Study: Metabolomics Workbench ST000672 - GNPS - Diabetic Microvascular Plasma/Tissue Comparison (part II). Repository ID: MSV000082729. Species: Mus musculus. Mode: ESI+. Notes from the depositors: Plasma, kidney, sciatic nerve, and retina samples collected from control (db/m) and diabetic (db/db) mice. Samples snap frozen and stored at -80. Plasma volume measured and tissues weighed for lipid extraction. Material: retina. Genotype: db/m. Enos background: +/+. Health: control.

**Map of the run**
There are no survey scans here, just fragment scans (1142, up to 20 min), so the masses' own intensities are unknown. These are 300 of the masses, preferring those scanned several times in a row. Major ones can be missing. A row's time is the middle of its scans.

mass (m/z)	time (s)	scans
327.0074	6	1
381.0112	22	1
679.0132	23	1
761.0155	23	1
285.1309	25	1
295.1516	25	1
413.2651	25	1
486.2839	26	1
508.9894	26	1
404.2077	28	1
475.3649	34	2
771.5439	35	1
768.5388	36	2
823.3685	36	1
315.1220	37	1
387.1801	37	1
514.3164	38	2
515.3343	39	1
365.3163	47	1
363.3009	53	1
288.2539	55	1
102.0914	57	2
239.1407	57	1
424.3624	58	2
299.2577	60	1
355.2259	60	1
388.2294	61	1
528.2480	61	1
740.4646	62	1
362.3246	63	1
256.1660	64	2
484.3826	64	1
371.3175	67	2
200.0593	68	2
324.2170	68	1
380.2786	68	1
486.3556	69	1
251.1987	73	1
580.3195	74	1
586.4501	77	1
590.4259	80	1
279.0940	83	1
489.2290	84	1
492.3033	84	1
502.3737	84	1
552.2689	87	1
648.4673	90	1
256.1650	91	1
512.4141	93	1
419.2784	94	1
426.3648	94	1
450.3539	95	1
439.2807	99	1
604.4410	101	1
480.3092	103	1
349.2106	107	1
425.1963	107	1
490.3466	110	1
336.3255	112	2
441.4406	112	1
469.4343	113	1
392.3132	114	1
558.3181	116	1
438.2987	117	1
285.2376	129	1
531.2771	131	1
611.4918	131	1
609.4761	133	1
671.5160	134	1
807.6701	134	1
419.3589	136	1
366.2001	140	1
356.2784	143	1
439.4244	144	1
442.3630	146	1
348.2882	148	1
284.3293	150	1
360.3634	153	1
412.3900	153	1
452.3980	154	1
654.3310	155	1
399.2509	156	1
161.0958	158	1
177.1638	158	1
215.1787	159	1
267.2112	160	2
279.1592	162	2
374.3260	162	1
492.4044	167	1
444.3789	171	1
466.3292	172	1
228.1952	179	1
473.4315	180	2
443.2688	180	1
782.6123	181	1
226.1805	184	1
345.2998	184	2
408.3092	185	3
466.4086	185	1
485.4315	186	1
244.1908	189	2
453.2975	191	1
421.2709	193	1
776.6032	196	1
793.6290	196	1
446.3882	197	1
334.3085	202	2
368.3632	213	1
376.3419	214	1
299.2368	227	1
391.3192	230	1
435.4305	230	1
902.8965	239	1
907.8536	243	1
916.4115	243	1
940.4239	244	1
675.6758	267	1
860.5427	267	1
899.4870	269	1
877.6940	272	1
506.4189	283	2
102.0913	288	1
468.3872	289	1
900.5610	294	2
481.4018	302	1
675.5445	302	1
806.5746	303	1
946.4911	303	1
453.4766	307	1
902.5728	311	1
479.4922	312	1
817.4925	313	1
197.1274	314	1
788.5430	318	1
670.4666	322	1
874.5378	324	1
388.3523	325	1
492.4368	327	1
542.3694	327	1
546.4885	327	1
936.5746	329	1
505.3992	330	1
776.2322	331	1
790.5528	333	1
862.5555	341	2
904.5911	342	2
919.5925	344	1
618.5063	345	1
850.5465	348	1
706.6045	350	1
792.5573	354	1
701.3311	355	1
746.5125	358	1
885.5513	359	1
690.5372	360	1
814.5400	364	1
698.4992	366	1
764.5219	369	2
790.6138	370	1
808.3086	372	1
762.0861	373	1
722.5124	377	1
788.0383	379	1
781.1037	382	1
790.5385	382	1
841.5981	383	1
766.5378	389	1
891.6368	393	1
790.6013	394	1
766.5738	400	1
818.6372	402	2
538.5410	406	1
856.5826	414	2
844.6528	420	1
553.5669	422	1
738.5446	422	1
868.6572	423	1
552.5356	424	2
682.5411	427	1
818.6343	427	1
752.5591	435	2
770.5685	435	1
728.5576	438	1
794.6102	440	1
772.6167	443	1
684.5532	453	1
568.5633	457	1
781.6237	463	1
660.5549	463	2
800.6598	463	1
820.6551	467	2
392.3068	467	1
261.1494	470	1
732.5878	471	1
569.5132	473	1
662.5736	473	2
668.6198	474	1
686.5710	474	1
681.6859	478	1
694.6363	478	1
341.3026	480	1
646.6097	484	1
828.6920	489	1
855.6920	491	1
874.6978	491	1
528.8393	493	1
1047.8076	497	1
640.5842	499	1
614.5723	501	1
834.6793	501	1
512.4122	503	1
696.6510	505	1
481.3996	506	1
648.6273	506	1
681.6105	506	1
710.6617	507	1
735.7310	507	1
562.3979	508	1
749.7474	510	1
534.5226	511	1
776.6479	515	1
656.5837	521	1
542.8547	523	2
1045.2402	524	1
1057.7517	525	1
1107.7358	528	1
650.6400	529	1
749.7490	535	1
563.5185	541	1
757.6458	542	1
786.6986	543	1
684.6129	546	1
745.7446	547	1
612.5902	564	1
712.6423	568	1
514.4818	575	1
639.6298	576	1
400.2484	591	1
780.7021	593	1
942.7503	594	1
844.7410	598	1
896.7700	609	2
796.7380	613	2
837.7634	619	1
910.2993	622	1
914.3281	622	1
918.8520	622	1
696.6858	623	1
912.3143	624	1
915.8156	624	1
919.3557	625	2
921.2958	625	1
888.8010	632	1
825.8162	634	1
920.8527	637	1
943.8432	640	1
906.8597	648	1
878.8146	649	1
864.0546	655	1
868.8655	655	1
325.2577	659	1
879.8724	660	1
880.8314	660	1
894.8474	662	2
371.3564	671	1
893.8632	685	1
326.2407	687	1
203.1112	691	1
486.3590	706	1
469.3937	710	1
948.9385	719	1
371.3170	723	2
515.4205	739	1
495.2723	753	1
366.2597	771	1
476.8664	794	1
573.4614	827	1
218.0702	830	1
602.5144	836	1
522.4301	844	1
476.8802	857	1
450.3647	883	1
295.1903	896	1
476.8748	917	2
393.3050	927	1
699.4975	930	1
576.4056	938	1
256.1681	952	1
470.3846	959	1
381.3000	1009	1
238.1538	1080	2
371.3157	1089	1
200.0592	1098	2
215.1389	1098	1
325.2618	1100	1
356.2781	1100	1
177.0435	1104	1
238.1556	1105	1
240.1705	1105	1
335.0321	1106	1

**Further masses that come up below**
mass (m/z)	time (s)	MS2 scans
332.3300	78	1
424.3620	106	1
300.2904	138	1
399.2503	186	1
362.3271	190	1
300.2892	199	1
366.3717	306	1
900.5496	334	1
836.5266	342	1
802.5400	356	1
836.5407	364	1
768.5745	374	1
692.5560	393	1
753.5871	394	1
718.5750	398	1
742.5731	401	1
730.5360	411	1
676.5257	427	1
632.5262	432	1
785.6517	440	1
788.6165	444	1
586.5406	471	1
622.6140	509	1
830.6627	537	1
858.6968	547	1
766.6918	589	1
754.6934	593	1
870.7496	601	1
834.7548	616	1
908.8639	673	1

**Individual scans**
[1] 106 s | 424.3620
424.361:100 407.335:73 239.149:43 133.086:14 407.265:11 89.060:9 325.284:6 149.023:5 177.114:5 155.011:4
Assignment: [M+NH4]+ of C22H46O6: Laureth-5, CCCCCCCCCCCCOCCOCCOCCOCCOCCO, or an isomer much like it. Estimated probability 0.91. Class: Organooxygen compounds.
Possible structures for C22H46O6 [M+NH4]+ (probability):
  Laureth-5, CCCCCCCCCCCCOCCOCCOCCOCCOCCO: 0.37
  CCCCCCCCCCC(C)OCCOCCOCCOCCOCCO: 0.04
  something else: 0.59
Peak assignments:
  424.361: precursor
  407.335: C22H47O6+
  239.149: C10H23O6+

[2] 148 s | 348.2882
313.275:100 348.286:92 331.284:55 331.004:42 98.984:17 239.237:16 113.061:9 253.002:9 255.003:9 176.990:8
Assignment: Tentatively the lipid NAE 18:1 (C20H39NO2, [M+Na]+). Another ion of the same compound would help confirm this. Estimated probability 0.59.
Peak assignments:
  348.286: precursor
  239.237: C16H31O+
  113.061: C6H9O2+

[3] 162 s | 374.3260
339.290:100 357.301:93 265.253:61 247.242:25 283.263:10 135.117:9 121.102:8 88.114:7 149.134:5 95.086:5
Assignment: [M+NH4]+ of MG 18:1, C21H40O4. Estimated probability 0.90.
Peak assignments:
  357.301: C21H41O4+
  339.290: C21H39O3+
  283.263: C18H35O2+
  265.253: C18H33O+
  247.242: C18H31+
  135.117: C10H15+
  121.102: C9H13+
  95.086: C7H11+

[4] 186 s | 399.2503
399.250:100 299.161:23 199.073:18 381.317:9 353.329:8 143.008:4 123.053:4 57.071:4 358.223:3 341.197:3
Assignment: Tentatively Tri(butoxyethyl)phosphate, CCCCOCCOP(=O)(OCCOCCCC)OCCOCCCC (C18H39O7P, [M+H]+). Estimated probability 0.58. Class: Organic phosphoric acids and derivatives.
Possible structures for C18H39O7P [M+H]+ (probability):
  Tri(butoxyethyl)phosphate, CCCCOCCOP(=O)(OCCOCCCC)OCCOCCCC: 0.68
  tris[1-(2-methylpropoxy)ethyl] phosphate, CC(C)COC(C)OP(=O)(OC(C)OCC(C)C)OC(C)OCC(C)C: 0.06
  something else: 0.26
Peak assignments:
  399.250: precursor
  299.161: C12H28O6P+
  199.073: C6H16O5P+

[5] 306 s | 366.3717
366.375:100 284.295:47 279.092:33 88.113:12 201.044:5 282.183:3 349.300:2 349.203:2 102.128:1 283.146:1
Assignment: Tentatively N-cyclohexyloctadecanamide, CCCCCCCCCCCCCCCCCC(=O)NC1CCCCC1 or a related isomer (C24H47NO, [M+H]+). Estimated probability 0.51.
Peak assignments:
  366.375: precursor
  284.295: C18H38NO+
  88.113: C5H14N+

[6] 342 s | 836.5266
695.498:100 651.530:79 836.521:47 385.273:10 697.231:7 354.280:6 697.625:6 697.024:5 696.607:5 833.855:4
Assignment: Fragments are those of a phosphatidylethanolamine. Mass fits PE 44:12, C49H74NO8P, as [M+H]+.
Peak assignments:
  836.521: precursor
  354.280: C24H36NO+

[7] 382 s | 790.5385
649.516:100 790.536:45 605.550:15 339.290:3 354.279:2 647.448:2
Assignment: [M+H]+ of PE 40:7, C45H76NO8P (rule-based lipid annotation).
Peak assignments:
  790.536: precursor
  605.550: C39H73O4+

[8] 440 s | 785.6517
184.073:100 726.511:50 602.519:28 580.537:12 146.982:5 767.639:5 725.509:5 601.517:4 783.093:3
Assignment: [M+H]+ of SM 40:2;O2, C45H89N2O6P. Estimated probability 0.98.
Peak assignments:
  767.639: C45H88N2O5P+
  184.073: C5H15NO4P+

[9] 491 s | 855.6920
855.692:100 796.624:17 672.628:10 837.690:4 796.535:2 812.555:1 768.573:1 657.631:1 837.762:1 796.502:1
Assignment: Likely the lipid SM 42:0;O3 (C47H97N2O7P, [M+Na]+). Estimated probability 0.83.
Peak assignments:
  855.692: precursor
  796.624: C44H88NNaO7P+

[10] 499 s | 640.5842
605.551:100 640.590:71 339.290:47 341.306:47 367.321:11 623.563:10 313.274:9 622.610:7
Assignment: [M+NH4]+ of DG 18:0_18:1, C39H74O5 (rule-based lipid annotation).
Peak assignments:
  640.590: precursor
  623.563: C39H75O5+
  605.551: C39H73O4+
  367.321: C23H43O3+
  341.306: C21H41O3+
  339.290: C21H39O3+
  313.274: C19H37O3+

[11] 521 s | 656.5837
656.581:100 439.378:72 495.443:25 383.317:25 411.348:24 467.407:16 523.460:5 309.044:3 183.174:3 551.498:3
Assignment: triacylglycerol; TG 36:0; C39H74O6; [M+NH4]+.
Peak assignments:
  656.581: precursor
  495.443: C31H59O4+
  467.407: C29H55O4+
  439.378: C27H51O4+
  411.348: C25H47O4+
  383.317: C23H43O4+
  183.174: C12H23O+

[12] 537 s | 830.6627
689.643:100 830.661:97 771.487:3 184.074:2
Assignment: PE 42:1, C47H92NO8P, [M+H]+; phosphatidylethanolamine by its class-specific fragments.
Peak assignments:
  830.661: precursor
  689.643: C45H85O4+

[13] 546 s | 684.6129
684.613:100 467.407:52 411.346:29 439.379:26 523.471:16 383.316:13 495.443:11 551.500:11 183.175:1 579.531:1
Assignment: [M+NH4]+ of TG 38:0, C41H78O6 (rule-based lipid annotation).
Peak assignments:
  684.613: precursor
  551.500: C35H67O4+
  523.471: C33H63O4+
  495.443: C31H59O4+
  467.407: C29H55O4+
  439.379: C27H51O4+
  411.346: C25H47O4+
  383.316: C23H43O4+

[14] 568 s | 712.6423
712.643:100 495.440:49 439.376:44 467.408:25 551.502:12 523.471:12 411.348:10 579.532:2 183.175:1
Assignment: [M+NH4]+ of TG 40:0, C43H82O6 (rule-based lipid annotation).
Peak assignments:
  712.643: precursor
  551.502: C35H67O4+
  523.471: C33H63O4+
  495.440: C31H59O4+
  467.408: C29H55O4+
  439.376: C27H51O4+
  411.348: C25H47O4+

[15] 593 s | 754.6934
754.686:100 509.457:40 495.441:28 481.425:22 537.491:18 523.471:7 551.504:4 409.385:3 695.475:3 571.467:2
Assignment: [M+NH4]+ of TG 43:0, C46H88O6 (rule-based lipid annotation).
Peak assignments:
  754.686: precursor
  551.504: C35H67O4+
  537.491: C34H65O4+
  523.471: C33H63O4+
  509.457: C32H61O4+
  495.441: C31H59O4+
  481.425: C30H57O4+
  409.385: C30H49+

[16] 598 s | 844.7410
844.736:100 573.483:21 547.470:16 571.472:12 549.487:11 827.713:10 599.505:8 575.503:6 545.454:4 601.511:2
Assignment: Lipid: TG 50:4 (C53H94O6, [M+NH4]+).
Peak assignments:
  844.736: precursor
  827.713: C53H95O6+
  599.505: C39H67O4+
  575.503: C37H67O4+
  571.472: C37H63O4+
  549.487: C35H65O4+
  547.470: C35H63O4+
  545.454: C35H61O4+

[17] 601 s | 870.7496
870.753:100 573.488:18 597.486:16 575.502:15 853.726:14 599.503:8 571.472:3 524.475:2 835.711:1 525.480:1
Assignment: [M+NH4]+ of TG 52:5, C55H96O6 (rule-based lipid annotation).
Peak assignments:
  870.753: precursor
  853.726: C55H97O6+
  599.503: C39H67O4+
  597.486: C39H65O4+
  575.502: C37H67O4+
  573.488: C37H65O4+
  571.472: C37H63O4+

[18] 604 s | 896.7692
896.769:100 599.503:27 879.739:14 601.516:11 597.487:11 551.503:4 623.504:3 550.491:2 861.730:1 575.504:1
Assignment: Lipid: TG 54:6 (C57H98O6, [M+NH4]+).
Peak assignments:
  896.769: precursor
  879.739: C57H99O6+
  861.730: C57H97O5+
  623.504: C41H67O4+
  601.516: C39H69O4+
  599.503: C39H67O4+
  597.487: C39H65O4+
  575.504: C37H67O4+
  551.503: C35H67O4+

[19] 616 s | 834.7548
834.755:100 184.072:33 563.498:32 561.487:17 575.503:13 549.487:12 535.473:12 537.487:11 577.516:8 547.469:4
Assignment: Level 3: TG 49:2 | C52H96O6 | [M+NH4]+.
Peak assignments:
  834.755: precursor
  577.516: C37H69O4+
  575.503: C37H67O4+
  561.487: C36H65O4+
  549.487: C35H65O4+
  547.469: C35H63O4+
  537.487: C34H65O4+
  535.473: C34H63O4+

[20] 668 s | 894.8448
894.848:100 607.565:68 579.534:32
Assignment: [M+NH4]+ of TG 53:0, C56H108O6 (rule-based lipid annotation).
Peak assignments:
  894.848: precursor
  607.565: C39H75O4+
  579.534: C37H71O4+

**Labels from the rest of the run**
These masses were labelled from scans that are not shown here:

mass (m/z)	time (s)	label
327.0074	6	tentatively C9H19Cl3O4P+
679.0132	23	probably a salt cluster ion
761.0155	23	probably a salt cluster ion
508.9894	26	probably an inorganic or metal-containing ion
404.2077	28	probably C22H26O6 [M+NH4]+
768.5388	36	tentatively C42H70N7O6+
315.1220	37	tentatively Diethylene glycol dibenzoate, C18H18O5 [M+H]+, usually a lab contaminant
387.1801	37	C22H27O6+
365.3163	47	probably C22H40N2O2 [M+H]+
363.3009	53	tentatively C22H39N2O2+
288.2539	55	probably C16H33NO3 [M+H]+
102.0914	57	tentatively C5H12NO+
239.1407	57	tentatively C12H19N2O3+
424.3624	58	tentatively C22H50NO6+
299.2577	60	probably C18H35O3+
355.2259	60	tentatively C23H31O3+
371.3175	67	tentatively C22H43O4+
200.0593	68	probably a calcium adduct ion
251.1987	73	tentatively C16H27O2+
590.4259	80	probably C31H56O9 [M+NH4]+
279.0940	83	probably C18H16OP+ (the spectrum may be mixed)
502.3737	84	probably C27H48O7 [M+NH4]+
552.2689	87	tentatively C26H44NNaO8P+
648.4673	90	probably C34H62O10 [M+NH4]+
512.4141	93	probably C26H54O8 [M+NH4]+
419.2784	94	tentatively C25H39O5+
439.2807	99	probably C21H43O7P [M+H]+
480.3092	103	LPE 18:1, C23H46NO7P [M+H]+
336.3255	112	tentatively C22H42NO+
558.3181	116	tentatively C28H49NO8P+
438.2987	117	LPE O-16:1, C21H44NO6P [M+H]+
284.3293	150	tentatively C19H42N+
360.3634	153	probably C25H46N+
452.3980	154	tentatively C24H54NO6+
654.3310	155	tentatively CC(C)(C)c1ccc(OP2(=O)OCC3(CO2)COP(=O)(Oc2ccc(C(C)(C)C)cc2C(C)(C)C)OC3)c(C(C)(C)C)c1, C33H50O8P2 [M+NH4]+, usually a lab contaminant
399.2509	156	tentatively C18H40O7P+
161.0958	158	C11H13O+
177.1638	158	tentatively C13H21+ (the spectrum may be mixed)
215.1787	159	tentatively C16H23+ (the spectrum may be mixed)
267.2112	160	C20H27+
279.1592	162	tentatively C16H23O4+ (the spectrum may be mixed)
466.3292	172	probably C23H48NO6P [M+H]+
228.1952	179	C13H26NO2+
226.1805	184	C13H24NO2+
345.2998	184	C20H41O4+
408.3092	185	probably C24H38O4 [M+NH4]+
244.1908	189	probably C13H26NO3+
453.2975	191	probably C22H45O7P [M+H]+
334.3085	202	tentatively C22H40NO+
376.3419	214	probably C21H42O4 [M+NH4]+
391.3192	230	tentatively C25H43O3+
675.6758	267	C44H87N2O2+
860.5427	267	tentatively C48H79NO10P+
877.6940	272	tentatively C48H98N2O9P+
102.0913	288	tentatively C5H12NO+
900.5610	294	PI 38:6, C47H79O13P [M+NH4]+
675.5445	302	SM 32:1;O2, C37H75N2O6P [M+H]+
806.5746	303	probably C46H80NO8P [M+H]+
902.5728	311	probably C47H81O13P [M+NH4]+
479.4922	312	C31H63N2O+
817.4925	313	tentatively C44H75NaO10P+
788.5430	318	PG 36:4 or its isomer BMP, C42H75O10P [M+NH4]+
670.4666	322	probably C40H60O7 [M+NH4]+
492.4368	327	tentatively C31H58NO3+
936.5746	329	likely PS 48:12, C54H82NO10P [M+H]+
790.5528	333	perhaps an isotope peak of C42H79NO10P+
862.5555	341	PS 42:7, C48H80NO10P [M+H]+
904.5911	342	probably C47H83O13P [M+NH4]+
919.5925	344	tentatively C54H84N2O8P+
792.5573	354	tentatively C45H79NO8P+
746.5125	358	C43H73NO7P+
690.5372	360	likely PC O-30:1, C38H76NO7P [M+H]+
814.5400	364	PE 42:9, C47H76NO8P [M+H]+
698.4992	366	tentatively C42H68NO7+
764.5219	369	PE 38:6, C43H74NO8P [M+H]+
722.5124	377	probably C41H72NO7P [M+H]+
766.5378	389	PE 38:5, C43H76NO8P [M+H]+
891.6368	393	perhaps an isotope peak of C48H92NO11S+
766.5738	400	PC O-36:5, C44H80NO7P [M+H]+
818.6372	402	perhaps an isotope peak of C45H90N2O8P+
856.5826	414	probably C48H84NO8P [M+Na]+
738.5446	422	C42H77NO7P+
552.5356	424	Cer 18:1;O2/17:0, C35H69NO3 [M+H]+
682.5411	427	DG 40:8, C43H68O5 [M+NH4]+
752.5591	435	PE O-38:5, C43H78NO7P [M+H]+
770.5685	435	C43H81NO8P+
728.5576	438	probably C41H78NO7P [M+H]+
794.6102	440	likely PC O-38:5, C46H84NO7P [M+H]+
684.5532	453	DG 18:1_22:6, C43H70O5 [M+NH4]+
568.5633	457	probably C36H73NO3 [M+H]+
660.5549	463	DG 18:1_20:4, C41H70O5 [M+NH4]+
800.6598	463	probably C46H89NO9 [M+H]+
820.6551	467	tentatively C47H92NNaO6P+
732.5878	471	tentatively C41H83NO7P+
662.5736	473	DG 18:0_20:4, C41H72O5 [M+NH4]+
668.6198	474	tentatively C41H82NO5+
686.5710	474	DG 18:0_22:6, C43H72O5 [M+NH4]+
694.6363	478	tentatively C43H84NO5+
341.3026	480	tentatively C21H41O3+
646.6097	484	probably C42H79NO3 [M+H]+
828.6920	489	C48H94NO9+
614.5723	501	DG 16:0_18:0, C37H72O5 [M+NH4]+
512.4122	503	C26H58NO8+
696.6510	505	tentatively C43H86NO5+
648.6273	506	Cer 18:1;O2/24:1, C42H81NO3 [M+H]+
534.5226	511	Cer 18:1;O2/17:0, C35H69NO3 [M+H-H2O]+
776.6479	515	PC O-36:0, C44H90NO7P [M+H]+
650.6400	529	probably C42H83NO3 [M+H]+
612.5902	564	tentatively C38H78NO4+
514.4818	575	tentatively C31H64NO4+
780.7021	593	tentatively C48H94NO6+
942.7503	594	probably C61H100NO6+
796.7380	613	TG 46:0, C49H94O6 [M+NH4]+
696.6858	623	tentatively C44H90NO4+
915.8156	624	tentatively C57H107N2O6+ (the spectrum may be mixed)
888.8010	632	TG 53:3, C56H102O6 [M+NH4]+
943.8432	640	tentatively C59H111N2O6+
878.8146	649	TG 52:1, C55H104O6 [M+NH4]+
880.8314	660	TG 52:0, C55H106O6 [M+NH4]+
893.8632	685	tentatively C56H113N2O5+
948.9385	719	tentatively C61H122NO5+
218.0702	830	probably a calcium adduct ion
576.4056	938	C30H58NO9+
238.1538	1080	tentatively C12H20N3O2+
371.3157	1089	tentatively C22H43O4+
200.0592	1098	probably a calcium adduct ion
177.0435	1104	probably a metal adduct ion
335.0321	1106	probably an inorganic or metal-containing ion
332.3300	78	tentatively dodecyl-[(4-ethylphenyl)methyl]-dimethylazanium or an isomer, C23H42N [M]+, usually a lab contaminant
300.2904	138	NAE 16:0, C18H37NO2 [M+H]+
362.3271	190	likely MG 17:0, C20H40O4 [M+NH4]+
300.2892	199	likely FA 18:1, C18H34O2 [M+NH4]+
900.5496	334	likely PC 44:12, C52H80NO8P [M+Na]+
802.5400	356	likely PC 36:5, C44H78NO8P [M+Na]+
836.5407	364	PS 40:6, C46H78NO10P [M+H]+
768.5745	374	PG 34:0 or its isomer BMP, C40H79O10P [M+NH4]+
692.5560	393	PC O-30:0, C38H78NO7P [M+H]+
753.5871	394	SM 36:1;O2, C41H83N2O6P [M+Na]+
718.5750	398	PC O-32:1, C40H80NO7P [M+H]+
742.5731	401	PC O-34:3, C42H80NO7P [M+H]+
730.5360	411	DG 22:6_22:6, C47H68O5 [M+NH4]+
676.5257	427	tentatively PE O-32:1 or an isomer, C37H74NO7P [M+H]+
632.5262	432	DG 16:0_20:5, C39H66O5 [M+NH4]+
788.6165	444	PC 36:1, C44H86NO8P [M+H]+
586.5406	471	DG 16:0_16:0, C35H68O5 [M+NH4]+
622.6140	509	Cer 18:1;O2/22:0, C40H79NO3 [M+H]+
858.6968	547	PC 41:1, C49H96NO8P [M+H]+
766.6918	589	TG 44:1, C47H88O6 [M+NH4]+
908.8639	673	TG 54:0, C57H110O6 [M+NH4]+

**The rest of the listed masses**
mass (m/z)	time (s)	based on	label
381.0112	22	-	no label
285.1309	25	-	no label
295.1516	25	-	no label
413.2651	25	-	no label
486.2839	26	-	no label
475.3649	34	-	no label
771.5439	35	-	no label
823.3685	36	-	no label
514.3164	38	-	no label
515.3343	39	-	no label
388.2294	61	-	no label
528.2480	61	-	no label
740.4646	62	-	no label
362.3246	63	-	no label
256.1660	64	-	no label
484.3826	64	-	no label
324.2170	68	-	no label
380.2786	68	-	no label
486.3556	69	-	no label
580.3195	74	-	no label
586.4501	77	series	likely a PEG-type polymer or detergent, in a series with steps of C2H4O
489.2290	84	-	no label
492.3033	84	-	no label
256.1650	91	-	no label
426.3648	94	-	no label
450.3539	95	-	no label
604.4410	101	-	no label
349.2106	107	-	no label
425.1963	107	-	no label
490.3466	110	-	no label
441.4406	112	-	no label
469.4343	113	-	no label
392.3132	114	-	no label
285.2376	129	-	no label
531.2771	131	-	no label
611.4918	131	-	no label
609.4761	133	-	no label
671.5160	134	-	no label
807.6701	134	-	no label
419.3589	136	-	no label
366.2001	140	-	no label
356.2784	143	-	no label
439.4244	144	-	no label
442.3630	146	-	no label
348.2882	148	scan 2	tentatively NAE 18:1, C20H39NO2 [M+Na]+
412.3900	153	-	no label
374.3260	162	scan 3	MG 18:1, C21H40O4 [M+NH4]+
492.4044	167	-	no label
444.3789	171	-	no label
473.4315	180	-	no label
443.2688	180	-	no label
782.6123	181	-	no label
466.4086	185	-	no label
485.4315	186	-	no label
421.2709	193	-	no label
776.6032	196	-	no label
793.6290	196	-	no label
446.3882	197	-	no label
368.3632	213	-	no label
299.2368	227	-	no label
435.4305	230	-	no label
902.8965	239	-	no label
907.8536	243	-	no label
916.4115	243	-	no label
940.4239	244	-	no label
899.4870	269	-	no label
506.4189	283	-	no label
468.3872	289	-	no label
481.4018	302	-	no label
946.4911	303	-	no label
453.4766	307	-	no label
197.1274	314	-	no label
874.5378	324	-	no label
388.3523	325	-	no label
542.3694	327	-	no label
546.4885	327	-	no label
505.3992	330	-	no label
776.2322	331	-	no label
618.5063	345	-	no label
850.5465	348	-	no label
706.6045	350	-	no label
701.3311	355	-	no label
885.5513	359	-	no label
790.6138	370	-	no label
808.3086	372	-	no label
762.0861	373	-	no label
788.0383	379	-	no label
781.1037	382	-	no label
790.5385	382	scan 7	PE 40:7, C45H76NO8P [M+H]+
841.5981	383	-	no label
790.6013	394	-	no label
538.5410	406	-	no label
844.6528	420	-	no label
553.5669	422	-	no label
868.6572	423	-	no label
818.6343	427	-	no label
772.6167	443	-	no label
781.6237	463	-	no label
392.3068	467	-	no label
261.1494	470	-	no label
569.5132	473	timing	probably [M+H]+ of the molecule that gives 586.5406 (DG 16:0_16:0)
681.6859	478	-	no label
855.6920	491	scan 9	likely SM 42:0;O3, C47H97N2O7P [M+Na]+
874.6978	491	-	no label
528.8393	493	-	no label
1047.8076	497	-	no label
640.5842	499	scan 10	DG 18:0_18:1, C39H74O5 [M+NH4]+
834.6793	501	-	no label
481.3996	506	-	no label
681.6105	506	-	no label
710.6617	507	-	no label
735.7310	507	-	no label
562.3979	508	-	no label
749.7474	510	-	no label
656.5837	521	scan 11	TG 36:0, C39H74O6 [M+NH4]+
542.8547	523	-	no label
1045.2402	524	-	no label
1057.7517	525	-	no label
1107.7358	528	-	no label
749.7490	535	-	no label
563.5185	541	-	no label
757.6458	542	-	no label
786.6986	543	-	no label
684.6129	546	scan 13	TG 38:0, C41H78O6 [M+NH4]+
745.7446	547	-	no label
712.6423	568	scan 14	TG 40:0, C43H82O6 [M+NH4]+
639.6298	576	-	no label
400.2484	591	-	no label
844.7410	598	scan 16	TG 50:4, C53H94O6 [M+NH4]+
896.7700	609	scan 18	TG 54:6, C57H98O6 [M+NH4]+
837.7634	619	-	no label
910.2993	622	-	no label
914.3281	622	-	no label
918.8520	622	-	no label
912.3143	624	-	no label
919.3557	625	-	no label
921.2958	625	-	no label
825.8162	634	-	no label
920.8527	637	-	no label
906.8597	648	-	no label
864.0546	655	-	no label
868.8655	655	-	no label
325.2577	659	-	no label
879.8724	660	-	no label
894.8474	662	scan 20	TG 53:0, C56H108O6 [M+NH4]+
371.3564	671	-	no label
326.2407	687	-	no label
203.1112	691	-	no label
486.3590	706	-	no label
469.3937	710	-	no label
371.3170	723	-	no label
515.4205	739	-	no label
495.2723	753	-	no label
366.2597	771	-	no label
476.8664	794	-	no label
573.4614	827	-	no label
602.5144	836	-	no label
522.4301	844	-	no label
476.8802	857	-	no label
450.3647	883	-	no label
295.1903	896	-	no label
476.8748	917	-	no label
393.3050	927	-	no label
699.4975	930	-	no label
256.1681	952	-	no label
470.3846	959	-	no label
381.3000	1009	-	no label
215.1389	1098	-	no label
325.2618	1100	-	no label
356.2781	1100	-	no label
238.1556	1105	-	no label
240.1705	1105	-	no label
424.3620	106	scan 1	Laureth-5 or an isomer, C22H46O6 [M+NH4]+, usually a lab contaminant
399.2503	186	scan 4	tentatively Tri(butoxyethyl)phosphate, C18H39O7P [M+H]+, usually a lab contaminant
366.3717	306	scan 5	tentatively N-cyclohexyloctadecanamide or an isomer, C24H47NO [M+H]+, usually a lab contaminant
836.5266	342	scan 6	PE 44:12, C49H74NO8P [M+H]+
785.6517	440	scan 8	SM 40:2;O2, C45H89N2O6P [M+H]+
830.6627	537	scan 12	PE 42:1, C47H92NO8P [M+H]+
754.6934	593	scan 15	TG 43:0, C46H88O6 [M+NH4]+
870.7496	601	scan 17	TG 52:5, C55H96O6 [M+NH4]+
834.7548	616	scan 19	TG 49:2, C52H96O6 [M+NH4]+

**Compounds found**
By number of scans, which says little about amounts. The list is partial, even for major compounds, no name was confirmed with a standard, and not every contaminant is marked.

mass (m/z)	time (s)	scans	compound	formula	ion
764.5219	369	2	PE 38:6	C43H74NO8P	[M+H]+
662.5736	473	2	DG 18:0_20:4	C41H72O5	[M+NH4]+
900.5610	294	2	PI 38:6	C47H79O13P	[M+NH4]+
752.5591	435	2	PE O-38:5	C43H78NO7P	[M+H]+
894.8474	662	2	TG 53:0	C56H108O6	[M+NH4]+
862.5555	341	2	PS 42:7	C48H80NO10P	[M+H]+
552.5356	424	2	Cer 18:1;O2/17:0	C35H69NO3	[M+H]+
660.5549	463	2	DG 18:1_20:4	C41H70O5	[M+NH4]+
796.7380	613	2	TG 46:0	C49H94O6	[M+NH4]+
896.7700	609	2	TG 54:6	C57H98O6	[M+NH4]+
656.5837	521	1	TG 36:0	C39H74O6	[M+NH4]+
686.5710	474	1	DG 18:0_22:6	C43H72O5	[M+NH4]+
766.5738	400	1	PC O-36:5	C44H80NO7P	[M+H]+
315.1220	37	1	tentatively Diethylene glycol dibenzoate, usually a lab contaminant	C18H18O5	[M+H]+
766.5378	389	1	PE 38:5	C43H76NO8P	[M+H]+
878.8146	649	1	TG 52:1	C55H104O6	[M+NH4]+
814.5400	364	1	PE 42:9	C47H76NO8P	[M+H]+
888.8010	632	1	TG 53:3	C56H102O6	[M+NH4]+
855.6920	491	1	likely SM 42:0;O3	C47H97N2O7P	[M+Na]+
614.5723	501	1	DG 16:0_18:0	C37H72O5	[M+NH4]+
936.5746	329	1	likely PS 48:12	C54H82NO10P	[M+H]+
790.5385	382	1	PE 40:7	C45H76NO8P	[M+H]+
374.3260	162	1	MG 18:1	C21H40O4	[M+NH4]+
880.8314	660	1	TG 52:0	C55H106O6	[M+NH4]+
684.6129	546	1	TG 38:0	C41H78O6	[M+NH4]+
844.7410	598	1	TG 50:4	C53H94O6	[M+NH4]+
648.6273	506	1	Cer 18:1;O2/24:1	C42H81NO3	[M+H]+
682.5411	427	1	DG 40:8	C43H68O5	[M+NH4]+
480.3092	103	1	LPE 18:1	C23H46NO7P	[M+H]+
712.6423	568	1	TG 40:0	C43H82O6	[M+NH4]+
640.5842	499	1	DG 18:0_18:1	C39H74O5	[M+NH4]+
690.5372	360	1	likely PC O-30:1	C38H76NO7P	[M+H]+
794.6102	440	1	likely PC O-38:5	C46H84NO7P	[M+H]+
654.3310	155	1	tentatively CC(C)(C)c1ccc(OP2(=O)OCC3(CO2)COP(=O)(Oc2ccc(C(C)(C)C)cc2C(C)(C)C)OC3)c(C(C)(C)C)c1, usually a lab contaminant	C33H50O8P2	[M+NH4]+
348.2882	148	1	tentatively NAE 18:1	C20H39NO2	[M+Na]+
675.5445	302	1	SM 32:1;O2	C37H75N2O6P	[M+H]+
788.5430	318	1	PG 36:4 or its isomer BMP	C42H75O10P	[M+NH4]+
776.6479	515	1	PC O-36:0	C44H90NO7P	[M+H]+
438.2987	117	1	LPE O-16:1	C21H44NO6P	[M+H]+
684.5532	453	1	DG 18:1_22:6	C43H70O5	[M+NH4]+
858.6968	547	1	PC 41:1	C49H96NO8P	[M+H]+
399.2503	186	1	tentatively Tri(butoxyethyl)phosphate, usually a lab contaminant	C18H39O7P	[M+H]+
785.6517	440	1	SM 40:2;O2	C45H89N2O6P	[M+H]+
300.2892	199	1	likely FA 18:1	C18H34O2	[M+NH4]+
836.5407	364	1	PS 40:6	C46H78NO10P	[M+H]+
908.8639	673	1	TG 54:0	C57H110O6	[M+NH4]+
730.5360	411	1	DG 22:6_22:6	C47H68O5	[M+NH4]+
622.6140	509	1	Cer 18:1;O2/22:0	C40H79NO3	[M+H]+
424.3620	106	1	Laureth-5 or an isomer, usually a lab contaminant	C22H46O6	[M+NH4]+
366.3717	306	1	tentatively N-cyclohexyloctadecanamide or an isomer, usually a lab contaminant	C24H47NO	[M+H]+
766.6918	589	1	TG 44:1	C47H88O6	[M+NH4]+
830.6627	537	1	PE 42:1	C47H92NO8P	[M+H]+
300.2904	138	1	NAE 16:0	C18H37NO2	[M+H]+
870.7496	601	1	TG 52:5	C55H96O6	[M+NH4]+
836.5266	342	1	PE 44:12	C49H74NO8P	[M+H]+
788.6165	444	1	PC 36:1	C44H86NO8P	[M+H]+
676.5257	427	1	tentatively PE O-32:1 or an isomer	C37H74NO7P	[M+H]+
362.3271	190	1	likely MG 17:0	C20H40O4	[M+NH4]+
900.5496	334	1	likely PC 44:12	C52H80NO8P	[M+Na]+
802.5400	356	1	likely PC 36:5	C44H78NO8P	[M+Na]+
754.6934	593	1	TG 43:0	C46H88O6	[M+NH4]+
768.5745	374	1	PG 34:0 or its isomer BMP	C40H79O10P	[M+NH4]+
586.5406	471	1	DG 16:0_16:0	C35H68O5	[M+NH4]+
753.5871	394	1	SM 36:1;O2	C41H83N2O6P	[M+Na]+
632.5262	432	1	DG 16:0_20:5	C39H66O5	[M+NH4]+
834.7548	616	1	TG 49:2	C52H96O6	[M+NH4]+
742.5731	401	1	PC O-34:3	C42H80NO7P	[M+H]+
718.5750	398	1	PC O-32:1	C40H80NO7P	[M+H]+
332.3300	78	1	tentatively dodecyl-[(4-ethylphenyl)methyl]-dimethylazanium or an isomer, usually a lab contaminant	C23H42N	[M]+
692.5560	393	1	PC O-30:0	C38H78NO7P	[M+H]+